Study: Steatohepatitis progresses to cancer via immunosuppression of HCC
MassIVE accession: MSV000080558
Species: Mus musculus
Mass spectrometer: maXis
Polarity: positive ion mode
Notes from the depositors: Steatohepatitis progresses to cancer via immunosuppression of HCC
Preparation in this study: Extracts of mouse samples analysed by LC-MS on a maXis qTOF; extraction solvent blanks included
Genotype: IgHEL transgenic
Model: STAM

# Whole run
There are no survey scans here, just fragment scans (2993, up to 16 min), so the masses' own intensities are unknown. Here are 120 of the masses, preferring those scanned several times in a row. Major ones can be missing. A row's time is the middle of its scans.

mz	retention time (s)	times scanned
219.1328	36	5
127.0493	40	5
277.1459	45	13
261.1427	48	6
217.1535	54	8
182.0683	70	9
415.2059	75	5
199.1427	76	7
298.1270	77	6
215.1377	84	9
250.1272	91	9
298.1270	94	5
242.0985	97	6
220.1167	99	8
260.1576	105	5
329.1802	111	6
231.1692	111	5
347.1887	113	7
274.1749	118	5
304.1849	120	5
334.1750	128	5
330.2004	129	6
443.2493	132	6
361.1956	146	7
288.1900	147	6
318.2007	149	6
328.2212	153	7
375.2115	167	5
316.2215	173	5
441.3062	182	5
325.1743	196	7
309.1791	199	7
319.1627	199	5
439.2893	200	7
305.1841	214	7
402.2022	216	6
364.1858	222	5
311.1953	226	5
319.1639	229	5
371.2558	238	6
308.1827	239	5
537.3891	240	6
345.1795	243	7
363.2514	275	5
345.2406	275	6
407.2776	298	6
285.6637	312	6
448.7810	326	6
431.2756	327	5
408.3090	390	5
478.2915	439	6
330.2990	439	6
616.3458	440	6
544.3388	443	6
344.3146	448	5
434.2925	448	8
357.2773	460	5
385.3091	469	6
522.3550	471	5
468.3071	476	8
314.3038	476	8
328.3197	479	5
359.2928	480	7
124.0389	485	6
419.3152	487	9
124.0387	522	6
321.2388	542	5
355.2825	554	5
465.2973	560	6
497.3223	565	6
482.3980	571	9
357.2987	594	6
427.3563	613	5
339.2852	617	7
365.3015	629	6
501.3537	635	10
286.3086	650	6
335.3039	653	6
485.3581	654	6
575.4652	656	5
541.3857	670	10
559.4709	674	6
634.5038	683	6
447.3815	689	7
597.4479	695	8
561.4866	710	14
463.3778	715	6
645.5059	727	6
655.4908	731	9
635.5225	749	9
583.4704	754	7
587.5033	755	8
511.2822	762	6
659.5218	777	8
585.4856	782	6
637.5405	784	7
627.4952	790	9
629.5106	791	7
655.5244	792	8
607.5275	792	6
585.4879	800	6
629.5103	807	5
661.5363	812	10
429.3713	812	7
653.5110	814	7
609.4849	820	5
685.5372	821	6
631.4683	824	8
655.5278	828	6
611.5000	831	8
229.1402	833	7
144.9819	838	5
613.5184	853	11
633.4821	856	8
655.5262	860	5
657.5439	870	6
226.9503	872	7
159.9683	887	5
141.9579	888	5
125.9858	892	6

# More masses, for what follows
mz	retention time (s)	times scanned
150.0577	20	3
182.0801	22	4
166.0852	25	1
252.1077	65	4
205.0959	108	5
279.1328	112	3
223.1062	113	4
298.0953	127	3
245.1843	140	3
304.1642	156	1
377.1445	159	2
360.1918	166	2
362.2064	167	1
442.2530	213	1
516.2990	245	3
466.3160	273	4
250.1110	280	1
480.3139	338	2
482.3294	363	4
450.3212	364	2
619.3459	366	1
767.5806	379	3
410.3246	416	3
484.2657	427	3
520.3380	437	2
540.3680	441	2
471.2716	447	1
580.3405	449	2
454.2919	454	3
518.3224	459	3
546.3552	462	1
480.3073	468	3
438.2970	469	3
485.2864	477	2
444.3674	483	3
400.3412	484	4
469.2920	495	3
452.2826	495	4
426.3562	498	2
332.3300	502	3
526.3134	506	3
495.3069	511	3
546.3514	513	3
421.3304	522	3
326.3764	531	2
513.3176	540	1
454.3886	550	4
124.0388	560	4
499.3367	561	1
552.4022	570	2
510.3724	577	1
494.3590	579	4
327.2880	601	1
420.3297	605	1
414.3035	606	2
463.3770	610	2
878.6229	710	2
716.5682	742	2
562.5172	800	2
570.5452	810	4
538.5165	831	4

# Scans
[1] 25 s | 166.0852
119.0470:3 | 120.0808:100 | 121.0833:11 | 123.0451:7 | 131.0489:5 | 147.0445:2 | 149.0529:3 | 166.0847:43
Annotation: Tentatively Phenylalanine, NC(Cc1ccccc1)C(=O)O (C9H11NO2, [M+H]+). A better scan would help confirm this. Estimated probability 0.53.
Structure candidates for C9H11NO2 [M+H]+, most likely first: 0.53 Phenylalanine, NC(Cc1ccccc1)C(=O)O; 0.47 other
Peak formulas, by exact mass: 120.0808 C8H10N+ (loss of CH2O2); 131.0489 C9H7O+ (loss of H2O + NH3); 166.0847 precursor

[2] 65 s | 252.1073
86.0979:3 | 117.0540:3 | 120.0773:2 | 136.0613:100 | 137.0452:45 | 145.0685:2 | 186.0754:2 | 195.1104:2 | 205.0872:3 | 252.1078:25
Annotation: Tentatively Deoxyadenosine, Nc1ncnc2c1ncn2C1CC(O)C(CO)O1 (C10H13N5O3, [M+H]+). Estimated probability 0.59.
Structure candidates for C10H13N5O3 [M+H]+, most likely first: 0.59 Deoxyadenosine, Nc1ncnc2c1ncn2C1CC(O)C(CO)O1; 0.04 5'-deoxyadenosine, CC1OC(n2cnc3c(N)ncnc32)C(O)C1O; 0.04 cordycepin, Nc1ncnc2c1ncn2C1OC(CO)CC1O; 0.33 other
Peak formulas, by exact mass: 136.0613 C5H6N5+; 137.0452 C5H5N4O+; 252.1078 precursor

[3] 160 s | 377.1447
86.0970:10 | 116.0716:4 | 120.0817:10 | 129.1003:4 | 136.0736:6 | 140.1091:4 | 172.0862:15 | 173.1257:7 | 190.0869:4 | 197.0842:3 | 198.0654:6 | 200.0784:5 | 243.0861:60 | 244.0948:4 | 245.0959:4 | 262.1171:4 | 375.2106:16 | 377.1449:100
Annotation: [M+H]+ of C17H20N4O6, probably Riboflavin, Cc1cc2nc3c(=O)[nH]c(=O)nc-3n(CC(O)C(O)C(O)CO)c2cc1C. Estimated probability 0.73. Likely class: Pteridines and derivatives.
Structure candidates for C17H20N4O6 [M+H]+, most likely first: 0.73 Riboflavin, Cc1cc2nc3c(=O)[nH]c(=O)nc-3n(CC(O)C(O)C(O)CO)c2cc1C; 0.08 Cc1cc2nc(-c3nnco3)c(=O)n(CC(O)C(O)C(O)CO)c2cc1C; 0.06 Cc1cc2nc3[nH]c(=O)n(CC(O)C(O)C(O)CO)c(=O)c3nc2cc1C; 0.04 Cc1cccc2c1nc1c(=O)n(C)c(=O)nc-1n2CC(O)C(O)C(O)CO; 0.09 other
Peak formulas, by exact mass: 86.0970 C5H12N+; 172.0862 C10H10N3+; 190.0869 C11H12NO2+; 198.0654 C11H8N3O+; 244.0948 C14H14NO3+; 262.1171 C13H16N3O3+; 377.1449 precursor

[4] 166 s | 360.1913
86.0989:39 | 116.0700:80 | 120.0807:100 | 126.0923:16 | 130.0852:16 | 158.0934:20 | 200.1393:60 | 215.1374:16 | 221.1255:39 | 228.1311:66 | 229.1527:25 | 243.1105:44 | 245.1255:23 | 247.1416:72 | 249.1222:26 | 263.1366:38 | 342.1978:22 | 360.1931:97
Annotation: Tentatively Phe-Pro-Pro, NC(Cc1ccccc1)C(=O)N1CCCC1C(=O)N1CCCC1C(=O)O or a related isomer (C19H25N3O4, [M+H]+). A better scan would help confirm this. Estimated probability 0.69.
Peak formulas, by exact mass: 116.0700 C5H10NO2+; 120.0807 C8H10N+; 130.0852 C6H12NO2+; 200.1393 C9H18N3O2+; 215.1374 C10H19N2O3+; 229.1527 C11H21N2O3+; 243.1105 C14H15N2O2+; 245.1255 C14H17N2O2+; 247.1416 C14H19N2O2+; 249.1222 C13H17N2O3+; 263.1366 C14H19N2O3+ (loss of C5H7NO); 360.1931 precursor

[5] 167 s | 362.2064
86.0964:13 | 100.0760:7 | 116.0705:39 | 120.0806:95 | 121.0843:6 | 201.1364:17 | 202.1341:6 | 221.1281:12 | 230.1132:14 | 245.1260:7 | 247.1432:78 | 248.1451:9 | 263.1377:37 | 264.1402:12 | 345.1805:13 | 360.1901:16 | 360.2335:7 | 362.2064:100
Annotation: Tentatively Val-Phe-Pro, CC(C)C(N)C(=O)NC(Cc1ccccc1)C(=O)N1CCCC1C(=O)O or a related isomer (C19H27N3O4, [M+H]+). Estimated probability 0.51. Likely class: Carboxylic acids and derivatives.
Peak formulas, by exact mass: 86.0964 C5H12N+; 100.0760 C5H10NO+; 116.0705 C5H10NO2+; 120.0806 C8H10N+; 201.1364 C13H17N2+; 202.1341 C12H16N3+; 221.1281 C12H17N2O2+; 230.1132 C9H16N3O4+; 245.1260 C14H17N2O2+; 247.1432 C14H19N2O2+; 263.1377 C14H19N2O3+ (loss of C5H9NO); 345.1805 C19H25N2O4+ (loss of NH3); 362.2064 precursor

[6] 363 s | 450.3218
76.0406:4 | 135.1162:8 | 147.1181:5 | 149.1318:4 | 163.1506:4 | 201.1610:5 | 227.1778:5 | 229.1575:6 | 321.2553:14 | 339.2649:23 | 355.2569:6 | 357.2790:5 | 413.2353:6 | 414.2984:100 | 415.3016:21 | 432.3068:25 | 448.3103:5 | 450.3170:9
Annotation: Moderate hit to Glycoursodeoxycholic acid, CC(CCC(=O)NCC(=O)O)C1CCC2C3C(O)CC4CC(O)CCC4(C)C3CCC12C; C26H43NO5 as [M+H]+. The formula is firmer than the structure. The spectrum does not separate it from glycodeoxycholic acid (CC(CCC(=O)NCC(=O)O)C1CCC2C3CCC4CC(O)CCC4(C)C3CC(O)C12C). Compound class: Steroids and steroid derivatives.
Peak formulas, by exact mass: 135.1162 C10H15+; 229.1575 C16H21O+; 321.2553 C24H33+; 339.2649 C24H35O+; 414.2984 C26H40NO3+ (loss of 2 H2O); 432.3068 C26H42NO4+ (loss of H2O)

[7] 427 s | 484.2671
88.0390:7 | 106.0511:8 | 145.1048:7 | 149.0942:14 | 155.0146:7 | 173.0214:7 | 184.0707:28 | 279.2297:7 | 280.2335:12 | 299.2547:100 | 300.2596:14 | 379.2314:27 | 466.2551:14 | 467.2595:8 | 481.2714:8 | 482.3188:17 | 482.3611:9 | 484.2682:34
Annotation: Likely the lipid LPS 15:0 (C21H42NO9P, [M+H]+). Estimated probability 0.75.
Peak formulas, by exact mass: 88.0390 C3H6NO2+; 149.0942 C10H13O+; 279.2297 C18H31O2+; 299.2547 C18H35O3+; 466.2551 C21H41NO8P+ (loss of H2O); 484.2682 precursor

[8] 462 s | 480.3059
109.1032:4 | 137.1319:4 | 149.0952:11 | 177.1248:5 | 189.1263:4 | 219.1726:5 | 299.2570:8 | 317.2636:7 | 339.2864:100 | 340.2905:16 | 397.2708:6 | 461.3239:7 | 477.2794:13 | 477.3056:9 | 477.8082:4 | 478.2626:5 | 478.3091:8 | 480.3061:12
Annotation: lysophosphatidylethanolamine; LPE 18:1; C23H46NO7P; [M+H]+.
Peak formulas, by exact mass: 149.0952 C10H13O+; 189.1263 C13H17O+; 219.1726 C15H23O+; 299.2570 C18H35O3+; 339.2864 C21H39O3+; 397.2708 C19H42O6P+ (loss of C4H5NO); 480.3061 precursor

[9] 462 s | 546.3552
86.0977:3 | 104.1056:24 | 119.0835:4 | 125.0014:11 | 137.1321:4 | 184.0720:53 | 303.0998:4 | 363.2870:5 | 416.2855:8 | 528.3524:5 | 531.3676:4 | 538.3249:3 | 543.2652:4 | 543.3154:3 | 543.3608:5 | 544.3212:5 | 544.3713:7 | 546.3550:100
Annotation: Lipid: LPC 20:3 (C28H52NO7P, [M+H]+).
Peak formulas, by exact mass: 104.1056 C5H14NO+; 137.1321 C10H17+; 184.0720 C5H15NO4P+; 303.0998 C13H20O6P+; 363.2870 C23H39O3+; 546.3550 precursor

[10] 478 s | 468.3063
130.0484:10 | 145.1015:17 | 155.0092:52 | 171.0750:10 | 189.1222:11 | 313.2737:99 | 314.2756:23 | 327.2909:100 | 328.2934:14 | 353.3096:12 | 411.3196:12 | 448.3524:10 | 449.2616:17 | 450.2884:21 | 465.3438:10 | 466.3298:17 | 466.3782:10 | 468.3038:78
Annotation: LPE 17:0, C22H46NO7P, [M+H]+; lysophosphatidylethanolamine by its class-specific fragments.
Peak formulas, by exact mass: 130.0484 C5H8NO3+; 145.1015 C11H13+; 155.0092 C3H8O5P+; 313.2737 C19H37O3+; 468.3038 precursor

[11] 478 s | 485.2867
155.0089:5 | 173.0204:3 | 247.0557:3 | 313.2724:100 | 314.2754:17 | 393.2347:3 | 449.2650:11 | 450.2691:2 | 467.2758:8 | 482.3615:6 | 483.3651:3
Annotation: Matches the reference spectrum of LPG 16:0: C22H45O9P, ion [M+H]+. (lysophosphatidylglycerol).
Peak formulas, by exact mass: 155.0089 C3H8O5P+; 173.0204 C3H10O6P+; 247.0557 C6H16O8P+; 313.2724 C19H37O3+; 449.2650 C22H42O7P+ (loss of 2 H2O)

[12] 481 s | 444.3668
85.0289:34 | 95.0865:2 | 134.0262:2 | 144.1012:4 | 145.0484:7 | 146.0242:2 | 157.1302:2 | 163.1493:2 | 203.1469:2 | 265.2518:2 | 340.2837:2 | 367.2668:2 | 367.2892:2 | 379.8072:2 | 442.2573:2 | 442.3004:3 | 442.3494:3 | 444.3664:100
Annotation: CAR 18:0;O, C25H49NO5, [M+H]+; acylcarnitine by its class-specific fragments.
Peak formulas, by exact mass: 85.0289 C4H5O2+; 95.0865 C7H11+; 144.1012 C7H14NO2+; 145.0484 C6H9O4+; 265.2518 C18H33O+; 340.2837 C20H38NO3+; 444.3664 precursor

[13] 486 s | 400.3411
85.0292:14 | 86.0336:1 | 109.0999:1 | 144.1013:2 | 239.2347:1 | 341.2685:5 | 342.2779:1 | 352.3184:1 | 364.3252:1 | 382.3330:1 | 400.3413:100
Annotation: [M+H]+ of CAR 16:0, C23H45NO4 (rule-based lipid annotation). The spectrum gives chain length, not branching or attachment site.
Peak formulas, by exact mass: 85.0292 C4H5O2+; 109.0999 C8H13+; 144.1013 C7H14NO2+; 239.2347 C16H31O+; 341.2685 C20H37O4+ (loss of C3H9N); 382.3330 C23H44NO3+ (loss of H2O); 400.3413 precursor

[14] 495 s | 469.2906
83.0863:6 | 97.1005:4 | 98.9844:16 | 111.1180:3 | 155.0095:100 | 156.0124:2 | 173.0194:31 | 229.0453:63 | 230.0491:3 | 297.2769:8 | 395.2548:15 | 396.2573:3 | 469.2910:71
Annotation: Lipid LPG O-16:1 (C22H45O8P, [M+H]+); chains and positions are not fixed. Estimated probability 0.94.
Peak formulas, by exact mass: 83.0863 C6H11+; 98.9844 H4O4P+; 155.0095 C3H8O5P+; 173.0194 C3H10O6P+; 229.0453 C6H14O7P+; 297.2769 C19H37O2+; 395.2548 C19H40O6P+ (loss of C3H6O2); 469.2910 precursor

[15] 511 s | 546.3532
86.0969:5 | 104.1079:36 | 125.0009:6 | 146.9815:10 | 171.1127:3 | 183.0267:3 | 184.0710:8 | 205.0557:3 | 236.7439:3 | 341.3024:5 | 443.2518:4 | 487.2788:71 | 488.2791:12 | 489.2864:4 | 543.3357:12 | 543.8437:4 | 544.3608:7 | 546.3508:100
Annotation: Tentative: LPC 18:0 (C26H54NO7P, [M+Na]+). Class: lysophosphatidylcholine.
Peak formulas, by exact mass: 86.0969 C5H12N+; 104.1079 C5H14NO+; 146.9815 C2H5NaO4P+; 341.3024 C21H41O3+; 487.2788 C23H45NaO7P+ (loss of C3H9N); 546.3508 precursor

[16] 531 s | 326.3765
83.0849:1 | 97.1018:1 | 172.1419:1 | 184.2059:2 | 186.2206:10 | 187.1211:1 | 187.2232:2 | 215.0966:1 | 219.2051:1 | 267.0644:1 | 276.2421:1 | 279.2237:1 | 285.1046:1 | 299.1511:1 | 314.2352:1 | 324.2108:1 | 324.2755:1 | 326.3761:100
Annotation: [M]+ of C22H48N: Didecyl-dimethylammonium, CCCCCCCCCC[N+](C)(C)CCCCCCCCCC, or an isomer much like it. Estimated probability 0.93. Likely class: Organonitrogen compounds.
Structure candidates for C22H48N [M]+, most likely first: 0.43 Didecyl-dimethylammonium, CCCCCCCCCC[N+](C)(C)CCCCCCCCCC; 0.57 other
Peak formulas, by exact mass: 83.0849 C6H11+; 97.1018 C7H13+; 184.2059 C12H26N+; 186.2206 C12H28N+; 326.3761 precursor

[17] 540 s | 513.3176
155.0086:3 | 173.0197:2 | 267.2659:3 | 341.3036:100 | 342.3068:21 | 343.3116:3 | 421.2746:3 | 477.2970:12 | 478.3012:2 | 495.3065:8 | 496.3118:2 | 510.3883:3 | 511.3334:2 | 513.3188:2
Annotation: Likely the lipid LPG 18:0 (C24H49O9P, [M+H]+). Estimated probability 0.76.
Peak formulas, by exact mass: 341.3036 C21H41O3+; 477.2970 C24H46O7P+ (loss of 2 H2O); 495.3065 C24H48O8P+ (loss of H2O); 513.3188 precursor

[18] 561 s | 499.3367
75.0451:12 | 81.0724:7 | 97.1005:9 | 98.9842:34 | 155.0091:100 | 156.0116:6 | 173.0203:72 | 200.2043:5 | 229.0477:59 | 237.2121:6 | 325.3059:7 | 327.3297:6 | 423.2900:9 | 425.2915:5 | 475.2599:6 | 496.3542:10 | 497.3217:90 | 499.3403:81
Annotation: A weak lead: LPG O-18:0, C24H51O8P, [M+H]+. Estimated probability 0.59.
Peak formulas, by exact mass: 97.1005 C7H13+; 98.9842 H4O4P+; 155.0091 C3H8O5P+; 173.0203 C3H10O6P+; 499.3403 precursor

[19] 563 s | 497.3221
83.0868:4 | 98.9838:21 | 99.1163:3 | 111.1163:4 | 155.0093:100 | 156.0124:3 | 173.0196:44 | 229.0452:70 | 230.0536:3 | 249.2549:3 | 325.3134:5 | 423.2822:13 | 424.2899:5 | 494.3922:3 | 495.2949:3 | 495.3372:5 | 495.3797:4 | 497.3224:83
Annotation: Likely the lipid LPG O-18:1 (C24H49O8P, [M+H]+). Estimated probability 0.90.
Peak formulas, by exact mass: 98.9838 H4O4P+; 155.0093 C3H8O5P+; 173.0196 C3H10O6P+; 229.0452 C6H14O7P+; 423.2822 C21H44O6P+ (loss of C3H6O2); 497.3224 precursor

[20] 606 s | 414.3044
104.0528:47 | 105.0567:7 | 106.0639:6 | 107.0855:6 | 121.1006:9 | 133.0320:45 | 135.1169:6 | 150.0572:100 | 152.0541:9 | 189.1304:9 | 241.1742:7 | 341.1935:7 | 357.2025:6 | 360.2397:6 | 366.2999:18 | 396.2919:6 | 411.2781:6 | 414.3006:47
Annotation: Likely the lipid FA 18:1 amide of methionine (C23H43NO3S, [M+H]+). Estimated probability 0.76.
Peak formulas, by exact mass: 104.0528 C4H10NS+; 106.0639 C7H8N+; 107.0855 C8H11+; 121.1006 C9H13+; 133.0320 C5H9O2S+; 135.1169 C10H15+; 150.0572 C5H12NO2S+; 189.1304 C10H21OS+; 366.2999 C22H40NO3+ (loss of CH4S); 396.2919 C23H42NO2S+ (loss of H2O); 414.3006 precursor

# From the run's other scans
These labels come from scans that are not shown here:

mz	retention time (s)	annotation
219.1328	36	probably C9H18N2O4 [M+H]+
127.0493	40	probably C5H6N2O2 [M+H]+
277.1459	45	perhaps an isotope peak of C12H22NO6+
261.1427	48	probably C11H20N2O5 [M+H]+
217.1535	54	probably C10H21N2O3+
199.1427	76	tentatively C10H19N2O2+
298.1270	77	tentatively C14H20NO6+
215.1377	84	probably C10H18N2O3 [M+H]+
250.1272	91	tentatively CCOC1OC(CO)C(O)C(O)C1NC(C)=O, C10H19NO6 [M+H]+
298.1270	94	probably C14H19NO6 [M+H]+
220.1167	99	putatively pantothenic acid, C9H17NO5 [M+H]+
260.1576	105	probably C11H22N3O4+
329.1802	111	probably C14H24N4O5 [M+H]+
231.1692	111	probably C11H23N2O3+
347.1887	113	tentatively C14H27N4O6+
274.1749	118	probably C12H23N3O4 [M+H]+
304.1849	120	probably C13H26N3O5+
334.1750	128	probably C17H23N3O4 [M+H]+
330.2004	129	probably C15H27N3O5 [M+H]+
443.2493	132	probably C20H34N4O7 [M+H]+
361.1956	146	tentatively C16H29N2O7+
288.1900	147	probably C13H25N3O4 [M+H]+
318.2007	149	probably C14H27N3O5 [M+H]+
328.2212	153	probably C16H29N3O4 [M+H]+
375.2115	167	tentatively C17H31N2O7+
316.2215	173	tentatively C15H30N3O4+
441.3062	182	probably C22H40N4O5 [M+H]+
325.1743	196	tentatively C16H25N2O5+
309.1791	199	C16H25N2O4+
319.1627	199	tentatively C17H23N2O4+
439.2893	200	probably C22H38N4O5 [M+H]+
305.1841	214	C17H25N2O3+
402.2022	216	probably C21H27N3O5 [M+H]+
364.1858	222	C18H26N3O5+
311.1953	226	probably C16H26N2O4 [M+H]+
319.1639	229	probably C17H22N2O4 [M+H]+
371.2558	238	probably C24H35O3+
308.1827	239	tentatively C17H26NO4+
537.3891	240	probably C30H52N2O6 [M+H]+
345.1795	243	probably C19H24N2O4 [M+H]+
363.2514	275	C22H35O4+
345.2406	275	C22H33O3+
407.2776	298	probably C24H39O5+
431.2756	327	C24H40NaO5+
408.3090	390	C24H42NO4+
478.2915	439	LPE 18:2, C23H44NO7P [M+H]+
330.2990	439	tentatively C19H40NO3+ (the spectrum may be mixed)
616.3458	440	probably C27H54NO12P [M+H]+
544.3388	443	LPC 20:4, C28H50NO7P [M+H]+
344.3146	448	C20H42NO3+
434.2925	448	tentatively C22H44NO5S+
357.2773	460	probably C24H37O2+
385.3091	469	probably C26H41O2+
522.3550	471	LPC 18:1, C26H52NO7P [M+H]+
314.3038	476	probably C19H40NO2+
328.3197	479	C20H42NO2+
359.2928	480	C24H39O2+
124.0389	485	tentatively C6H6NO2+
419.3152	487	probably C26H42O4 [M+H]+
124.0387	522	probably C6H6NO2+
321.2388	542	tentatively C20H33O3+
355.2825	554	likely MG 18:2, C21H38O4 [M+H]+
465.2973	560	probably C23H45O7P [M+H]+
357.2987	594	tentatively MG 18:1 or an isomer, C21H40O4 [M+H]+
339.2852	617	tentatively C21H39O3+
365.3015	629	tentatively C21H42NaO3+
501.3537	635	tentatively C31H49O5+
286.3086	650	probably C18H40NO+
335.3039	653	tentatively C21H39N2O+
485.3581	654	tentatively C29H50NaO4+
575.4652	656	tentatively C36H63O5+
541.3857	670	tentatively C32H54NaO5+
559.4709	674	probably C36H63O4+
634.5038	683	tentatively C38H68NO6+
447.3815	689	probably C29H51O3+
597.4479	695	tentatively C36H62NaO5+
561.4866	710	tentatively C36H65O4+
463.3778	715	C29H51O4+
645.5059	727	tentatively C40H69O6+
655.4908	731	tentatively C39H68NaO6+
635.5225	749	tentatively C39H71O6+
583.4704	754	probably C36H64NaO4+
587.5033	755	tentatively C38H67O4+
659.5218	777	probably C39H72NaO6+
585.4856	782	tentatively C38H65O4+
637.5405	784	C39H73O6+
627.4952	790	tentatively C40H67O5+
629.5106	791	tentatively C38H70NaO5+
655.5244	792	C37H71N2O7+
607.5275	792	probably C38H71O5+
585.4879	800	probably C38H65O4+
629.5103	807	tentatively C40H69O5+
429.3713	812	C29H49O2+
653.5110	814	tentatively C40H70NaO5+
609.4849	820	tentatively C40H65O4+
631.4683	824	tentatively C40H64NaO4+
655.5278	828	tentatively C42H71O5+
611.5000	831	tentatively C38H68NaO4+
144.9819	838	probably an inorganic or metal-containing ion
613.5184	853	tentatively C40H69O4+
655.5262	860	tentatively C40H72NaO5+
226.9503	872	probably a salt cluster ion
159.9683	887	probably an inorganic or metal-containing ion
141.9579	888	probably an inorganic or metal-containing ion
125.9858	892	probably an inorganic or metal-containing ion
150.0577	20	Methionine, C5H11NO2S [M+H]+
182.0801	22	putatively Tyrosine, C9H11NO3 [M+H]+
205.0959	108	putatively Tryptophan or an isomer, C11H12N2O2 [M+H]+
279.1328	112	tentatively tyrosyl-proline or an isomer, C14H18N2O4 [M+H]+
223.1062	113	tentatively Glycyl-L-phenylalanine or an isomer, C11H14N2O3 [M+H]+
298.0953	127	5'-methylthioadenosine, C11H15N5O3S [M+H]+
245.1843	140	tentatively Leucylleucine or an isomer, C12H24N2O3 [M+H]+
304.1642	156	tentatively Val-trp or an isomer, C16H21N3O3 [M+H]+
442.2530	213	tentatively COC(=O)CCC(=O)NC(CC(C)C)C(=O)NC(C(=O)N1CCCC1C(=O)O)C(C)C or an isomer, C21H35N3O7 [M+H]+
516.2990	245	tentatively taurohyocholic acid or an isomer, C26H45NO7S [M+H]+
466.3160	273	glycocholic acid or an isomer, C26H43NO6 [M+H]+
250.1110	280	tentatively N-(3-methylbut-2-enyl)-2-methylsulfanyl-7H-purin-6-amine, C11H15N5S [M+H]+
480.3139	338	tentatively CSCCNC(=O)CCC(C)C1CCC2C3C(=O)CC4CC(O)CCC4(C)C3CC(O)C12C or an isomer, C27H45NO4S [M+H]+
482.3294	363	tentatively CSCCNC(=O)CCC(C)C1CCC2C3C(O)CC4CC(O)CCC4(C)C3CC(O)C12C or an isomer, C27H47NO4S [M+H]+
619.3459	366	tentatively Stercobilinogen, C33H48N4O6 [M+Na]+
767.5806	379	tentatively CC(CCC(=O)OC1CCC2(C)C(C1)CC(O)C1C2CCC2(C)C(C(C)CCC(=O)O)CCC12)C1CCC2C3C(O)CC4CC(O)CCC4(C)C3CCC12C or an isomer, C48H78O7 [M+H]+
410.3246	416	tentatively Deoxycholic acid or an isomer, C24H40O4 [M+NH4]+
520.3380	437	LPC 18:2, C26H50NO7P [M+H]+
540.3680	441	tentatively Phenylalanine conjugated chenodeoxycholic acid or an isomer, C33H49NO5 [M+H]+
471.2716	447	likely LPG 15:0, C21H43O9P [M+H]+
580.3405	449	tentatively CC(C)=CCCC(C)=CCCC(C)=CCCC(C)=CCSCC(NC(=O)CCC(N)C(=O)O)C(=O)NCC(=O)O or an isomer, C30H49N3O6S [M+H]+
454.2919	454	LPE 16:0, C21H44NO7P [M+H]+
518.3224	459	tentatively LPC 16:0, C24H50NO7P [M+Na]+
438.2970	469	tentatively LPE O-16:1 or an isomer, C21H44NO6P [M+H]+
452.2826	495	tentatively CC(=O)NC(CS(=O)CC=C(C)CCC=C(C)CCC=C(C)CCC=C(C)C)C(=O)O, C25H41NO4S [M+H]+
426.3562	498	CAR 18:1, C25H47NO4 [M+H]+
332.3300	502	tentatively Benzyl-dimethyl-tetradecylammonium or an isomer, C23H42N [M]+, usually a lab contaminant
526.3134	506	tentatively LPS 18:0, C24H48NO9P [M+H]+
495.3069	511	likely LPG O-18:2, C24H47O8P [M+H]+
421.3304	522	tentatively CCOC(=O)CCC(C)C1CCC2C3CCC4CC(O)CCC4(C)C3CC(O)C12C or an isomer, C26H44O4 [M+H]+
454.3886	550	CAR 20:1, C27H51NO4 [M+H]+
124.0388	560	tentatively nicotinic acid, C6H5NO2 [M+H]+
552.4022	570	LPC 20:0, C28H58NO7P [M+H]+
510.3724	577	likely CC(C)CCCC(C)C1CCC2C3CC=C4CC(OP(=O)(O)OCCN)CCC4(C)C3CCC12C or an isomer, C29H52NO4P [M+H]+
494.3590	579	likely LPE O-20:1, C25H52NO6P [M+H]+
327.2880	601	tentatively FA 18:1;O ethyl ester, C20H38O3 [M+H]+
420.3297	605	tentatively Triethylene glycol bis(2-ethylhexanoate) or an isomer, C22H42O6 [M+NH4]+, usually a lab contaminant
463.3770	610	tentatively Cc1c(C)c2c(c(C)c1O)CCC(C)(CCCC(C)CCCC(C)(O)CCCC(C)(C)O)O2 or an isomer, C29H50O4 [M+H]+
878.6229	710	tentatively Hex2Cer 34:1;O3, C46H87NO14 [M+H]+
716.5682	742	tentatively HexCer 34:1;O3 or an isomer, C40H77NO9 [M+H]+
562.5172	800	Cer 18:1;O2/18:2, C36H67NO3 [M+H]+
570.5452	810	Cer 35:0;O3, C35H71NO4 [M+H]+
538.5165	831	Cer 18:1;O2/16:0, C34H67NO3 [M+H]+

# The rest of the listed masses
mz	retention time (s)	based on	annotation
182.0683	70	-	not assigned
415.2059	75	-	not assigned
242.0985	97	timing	probably [M+Na]+ of the molecule that gives 220.1167 (putatively pantothenic acid)
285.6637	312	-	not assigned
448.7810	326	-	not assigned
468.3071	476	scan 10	LPE 17:0, C22H46NO7P [M+H]+
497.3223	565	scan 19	likely LPG O-18:1, C24H49O8P [M+H]+
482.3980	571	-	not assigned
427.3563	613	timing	probably [M+H-2H2O]+ of the molecule that gives 463.3770 (C29H50O4)
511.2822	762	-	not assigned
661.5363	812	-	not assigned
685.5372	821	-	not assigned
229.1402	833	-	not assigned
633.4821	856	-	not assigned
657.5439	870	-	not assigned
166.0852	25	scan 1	tentatively Phenylalanine, C9H11NO2 [M+H]+
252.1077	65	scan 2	tentatively Deoxyadenosine, C10H13N5O3 [M+H]+
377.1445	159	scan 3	likely Riboflavin, C17H20N4O6 [M+H]+
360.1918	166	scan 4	tentatively Phe-Pro-Pro or an isomer, C19H25N3O4 [M+H]+
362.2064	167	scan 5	tentatively Val-Phe-Pro or an isomer, C19H27N3O4 [M+H]+
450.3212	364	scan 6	tentatively Glycoursodeoxycholic acid or an isomer, C26H43NO5 [M+H]+
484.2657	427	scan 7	likely LPS 15:0, C21H42NO9P [M+H]+
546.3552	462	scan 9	LPC 20:3, C28H52NO7P [M+H]+
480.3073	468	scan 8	LPE 18:1, C23H46NO7P [M+H]+
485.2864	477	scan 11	putatively LPG 16:0, C22H45O9P [M+H]+
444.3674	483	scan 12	CAR 18:0;O, C25H49NO5 [M+H]+
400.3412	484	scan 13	CAR 16:0, C23H45NO4 [M+H]+
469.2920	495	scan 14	LPG O-16:1, C22H45O8P [M+H]+
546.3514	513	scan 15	tentatively LPC 18:0 or an isomer, C26H54NO7P [M+Na]+
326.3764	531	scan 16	Didecyl-dimethylammonium or an isomer, C22H48N [M]+, usually a lab contaminant
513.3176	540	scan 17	likely LPG 18:0, C24H49O9P [M+H]+
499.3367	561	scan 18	tentatively LPG O-18:0, C24H51O8P [M+H]+
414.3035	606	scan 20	likely FA 18:1 amide of methionine, C23H43NO3S [M+H]+

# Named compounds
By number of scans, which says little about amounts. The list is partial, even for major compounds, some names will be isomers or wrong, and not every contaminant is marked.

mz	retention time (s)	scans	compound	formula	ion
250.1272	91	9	tentatively CCOC1OC(CO)C(O)C(O)C1NC(C)=O	C10H19NO6	[M+H]+
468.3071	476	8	LPE 17:0	C22H46NO7P	[M+H]+
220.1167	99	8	putatively pantothenic acid	C9H17NO5	[M+H]+
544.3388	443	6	LPC 20:4	C28H50NO7P	[M+H]+
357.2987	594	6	tentatively MG 18:1 or an isomer	C21H40O4	[M+H]+
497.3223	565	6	likely LPG O-18:1	C24H49O8P	[M+H]+
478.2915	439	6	LPE 18:2	C23H44NO7P	[M+H]+
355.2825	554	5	likely MG 18:2	C21H38O4	[M+H]+
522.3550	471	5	LPC 18:1	C26H52NO7P	[M+H]+
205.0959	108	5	putatively Tryptophan or an isomer	C11H12N2O2	[M+H]+
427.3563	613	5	tentatively Cc1c(C)c2c(c(C)c1O)CCC(C)(CCCC(C)CCCC(C)(O)CCCC(C)(C)O)O2 or an isomer	C29H50O4	probably [M+H-2H2O]+
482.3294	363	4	tentatively CSCCNC(=O)CCC(C)C1CCC2C3C(O)CC4CC(O)CCC4(C)C3CC(O)C12C or an isomer	C27H47NO4S	[M+H]+
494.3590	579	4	likely LPE O-20:1	C25H52NO6P	[M+H]+
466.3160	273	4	glycocholic acid or an isomer	C26H43NO6	[M+H]+
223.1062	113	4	tentatively Glycyl-L-phenylalanine or an isomer	C11H14N2O3	[M+H]+
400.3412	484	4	CAR 16:0	C23H45NO4	[M+H]+
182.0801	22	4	putatively Tyrosine	C9H11NO3	[M+H]+
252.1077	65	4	tentatively Deoxyadenosine	C10H13N5O3	[M+H]+
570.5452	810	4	Cer 35:0;O3	C35H71NO4	[M+H]+
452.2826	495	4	tentatively CC(=O)NC(CS(=O)CC=C(C)CCC=C(C)CCC=C(C)CCC=C(C)C)C(=O)O	C25H41NO4S	[M+H]+
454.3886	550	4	CAR 20:1	C27H51NO4	[M+H]+
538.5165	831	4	Cer 18:1;O2/16:0	C34H67NO3	[M+H]+
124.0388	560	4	tentatively nicotinic acid	C6H5NO2	[M+H]+
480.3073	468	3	LPE 18:1	C23H46NO7P	[M+H]+
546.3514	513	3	tentatively LPC 18:0 or an isomer	C26H54NO7P	[M+Na]+
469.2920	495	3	LPG O-16:1	C22H45O8P	[M+H]+
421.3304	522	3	tentatively CCOC(=O)CCC(C)C1CCC2C3CCC4CC(O)CCC4(C)C3CC(O)C12C or an isomer	C26H44O4	[M+H]+
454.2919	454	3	LPE 16:0	C21H44NO7P	[M+H]+
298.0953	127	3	5'-methylthioadenosine	C11H15N5O3S	[M+H]+
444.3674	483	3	CAR 18:0;O	C25H49NO5	[M+H]+
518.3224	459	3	tentatively LPC 16:0	C24H50NO7P	[M+Na]+
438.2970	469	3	tentatively LPE O-16:1 or an isomer	C21H44NO6P	[M+H]+
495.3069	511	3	likely LPG O-18:2	C24H47O8P	[M+H]+
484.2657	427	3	likely LPS 15:0	C21H42NO9P	[M+H]+
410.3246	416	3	tentatively Deoxycholic acid or an isomer	C24H40O4	[M+NH4]+
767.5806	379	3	tentatively CC(CCC(=O)OC1CCC2(C)C(C1)CC(O)C1C2CCC2(C)C(C(C)CCC(=O)O)CCC12)C1CCC2C3C(O)CC4CC(O)CCC4(C)C3CCC12C or an isomer	C48H78O7	[M+H]+
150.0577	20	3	Methionine	C5H11NO2S	[M+H]+
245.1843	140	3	tentatively Leucylleucine or an isomer	C12H24N2O3	[M+H]+
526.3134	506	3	tentatively LPS 18:0	C24H48NO9P	[M+H]+
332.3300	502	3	tentatively Benzyl-dimethyl-tetradecylammonium or an isomer, usually a lab contaminant	C23H42N	[M]+
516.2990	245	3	tentatively taurohyocholic acid or an isomer	C26H45NO7S	[M+H]+
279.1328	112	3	tentatively tyrosyl-proline or an isomer	C14H18N2O4	[M+H]+
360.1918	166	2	tentatively Phe-Pro-Pro or an isomer	C19H25N3O4	[M+H]+
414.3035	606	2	likely FA 18:1 amide of methionine	C23H43NO3S	[M+H]+
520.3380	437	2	LPC 18:2	C26H50NO7P	[M+H]+
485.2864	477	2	putatively LPG 16:0	C22H45O9P	[M+H]+
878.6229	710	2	tentatively Hex2Cer 34:1;O3	C46H87NO14	[M+H]+
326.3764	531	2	Didecyl-dimethylammonium or an isomer, usually a lab contaminant	C22H48N	[M]+
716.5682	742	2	tentatively HexCer 34:1;O3 or an isomer	C40H77NO9	[M+H]+
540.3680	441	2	tentatively Phenylalanine conjugated chenodeoxycholic acid or an isomer	C33H49NO5	[M+H]+
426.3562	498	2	CAR 18:1	C25H47NO4	[M+H]+
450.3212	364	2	tentatively Glycoursodeoxycholic acid or an isomer	C26H43NO5	[M+H]+
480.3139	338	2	tentatively CSCCNC(=O)CCC(C)C1CCC2C3C(=O)CC4CC(O)CCC4(C)C3CC(O)C12C or an isomer	C27H45NO4S	[M+H]+
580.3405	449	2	tentatively CC(C)=CCCC(C)=CCCC(C)=CCCC(C)=CCSCC(NC(=O)CCC(N)C(=O)O)C(=O)NCC(=O)O or an isomer	C30H49N3O6S	[M+H]+
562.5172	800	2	Cer 18:1;O2/18:2	C36H67NO3	[M+H]+
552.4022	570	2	LPC 20:0	C28H58NO7P	[M+H]+
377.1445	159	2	likely Riboflavin	C17H20N4O6	[M+H]+
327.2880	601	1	tentatively FA 18:1;O ethyl ester	C20H38O3	[M+H]+
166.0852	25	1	tentatively Phenylalanine	C9H11NO2	[M+H]+
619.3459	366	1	tentatively Stercobilinogen	C33H48N4O6	[M+Na]+
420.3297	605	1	tentatively Triethylene glycol bis(2-ethylhexanoate) or an isomer, usually a lab contaminant	C22H42O6	[M+NH4]+
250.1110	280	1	tentatively N-(3-methylbut-2-enyl)-2-methylsulfanyl-7H-purin-6-amine	C11H15N5S	[M+H]+
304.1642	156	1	tentatively Val-trp or an isomer	C16H21N3O3	[M+H]+
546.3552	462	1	LPC 20:3	C28H52NO7P	[M+H]+
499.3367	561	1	tentatively LPG O-18:0	C24H51O8P	[M+H]+
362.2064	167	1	tentatively Val-Phe-Pro or an isomer	C19H27N3O4	[M+H]+
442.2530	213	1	tentatively COC(=O)CCC(=O)NC(CC(C)C)C(=O)NC(C(=O)N1CCCC1C(=O)O)C(C)C or an isomer	C21H35N3O7	[M+H]+
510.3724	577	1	likely CC(C)CCCC(C)C1CCC2C3CC=C4CC(OP(=O)(O)OCCN)CCC4(C)C3CCC12C or an isomer	C29H52NO4P	[M+H]+
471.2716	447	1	likely LPG 15:0	C21H43O9P	[M+H]+
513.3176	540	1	likely LPG 18:0	C24H49O9P	[M+H]+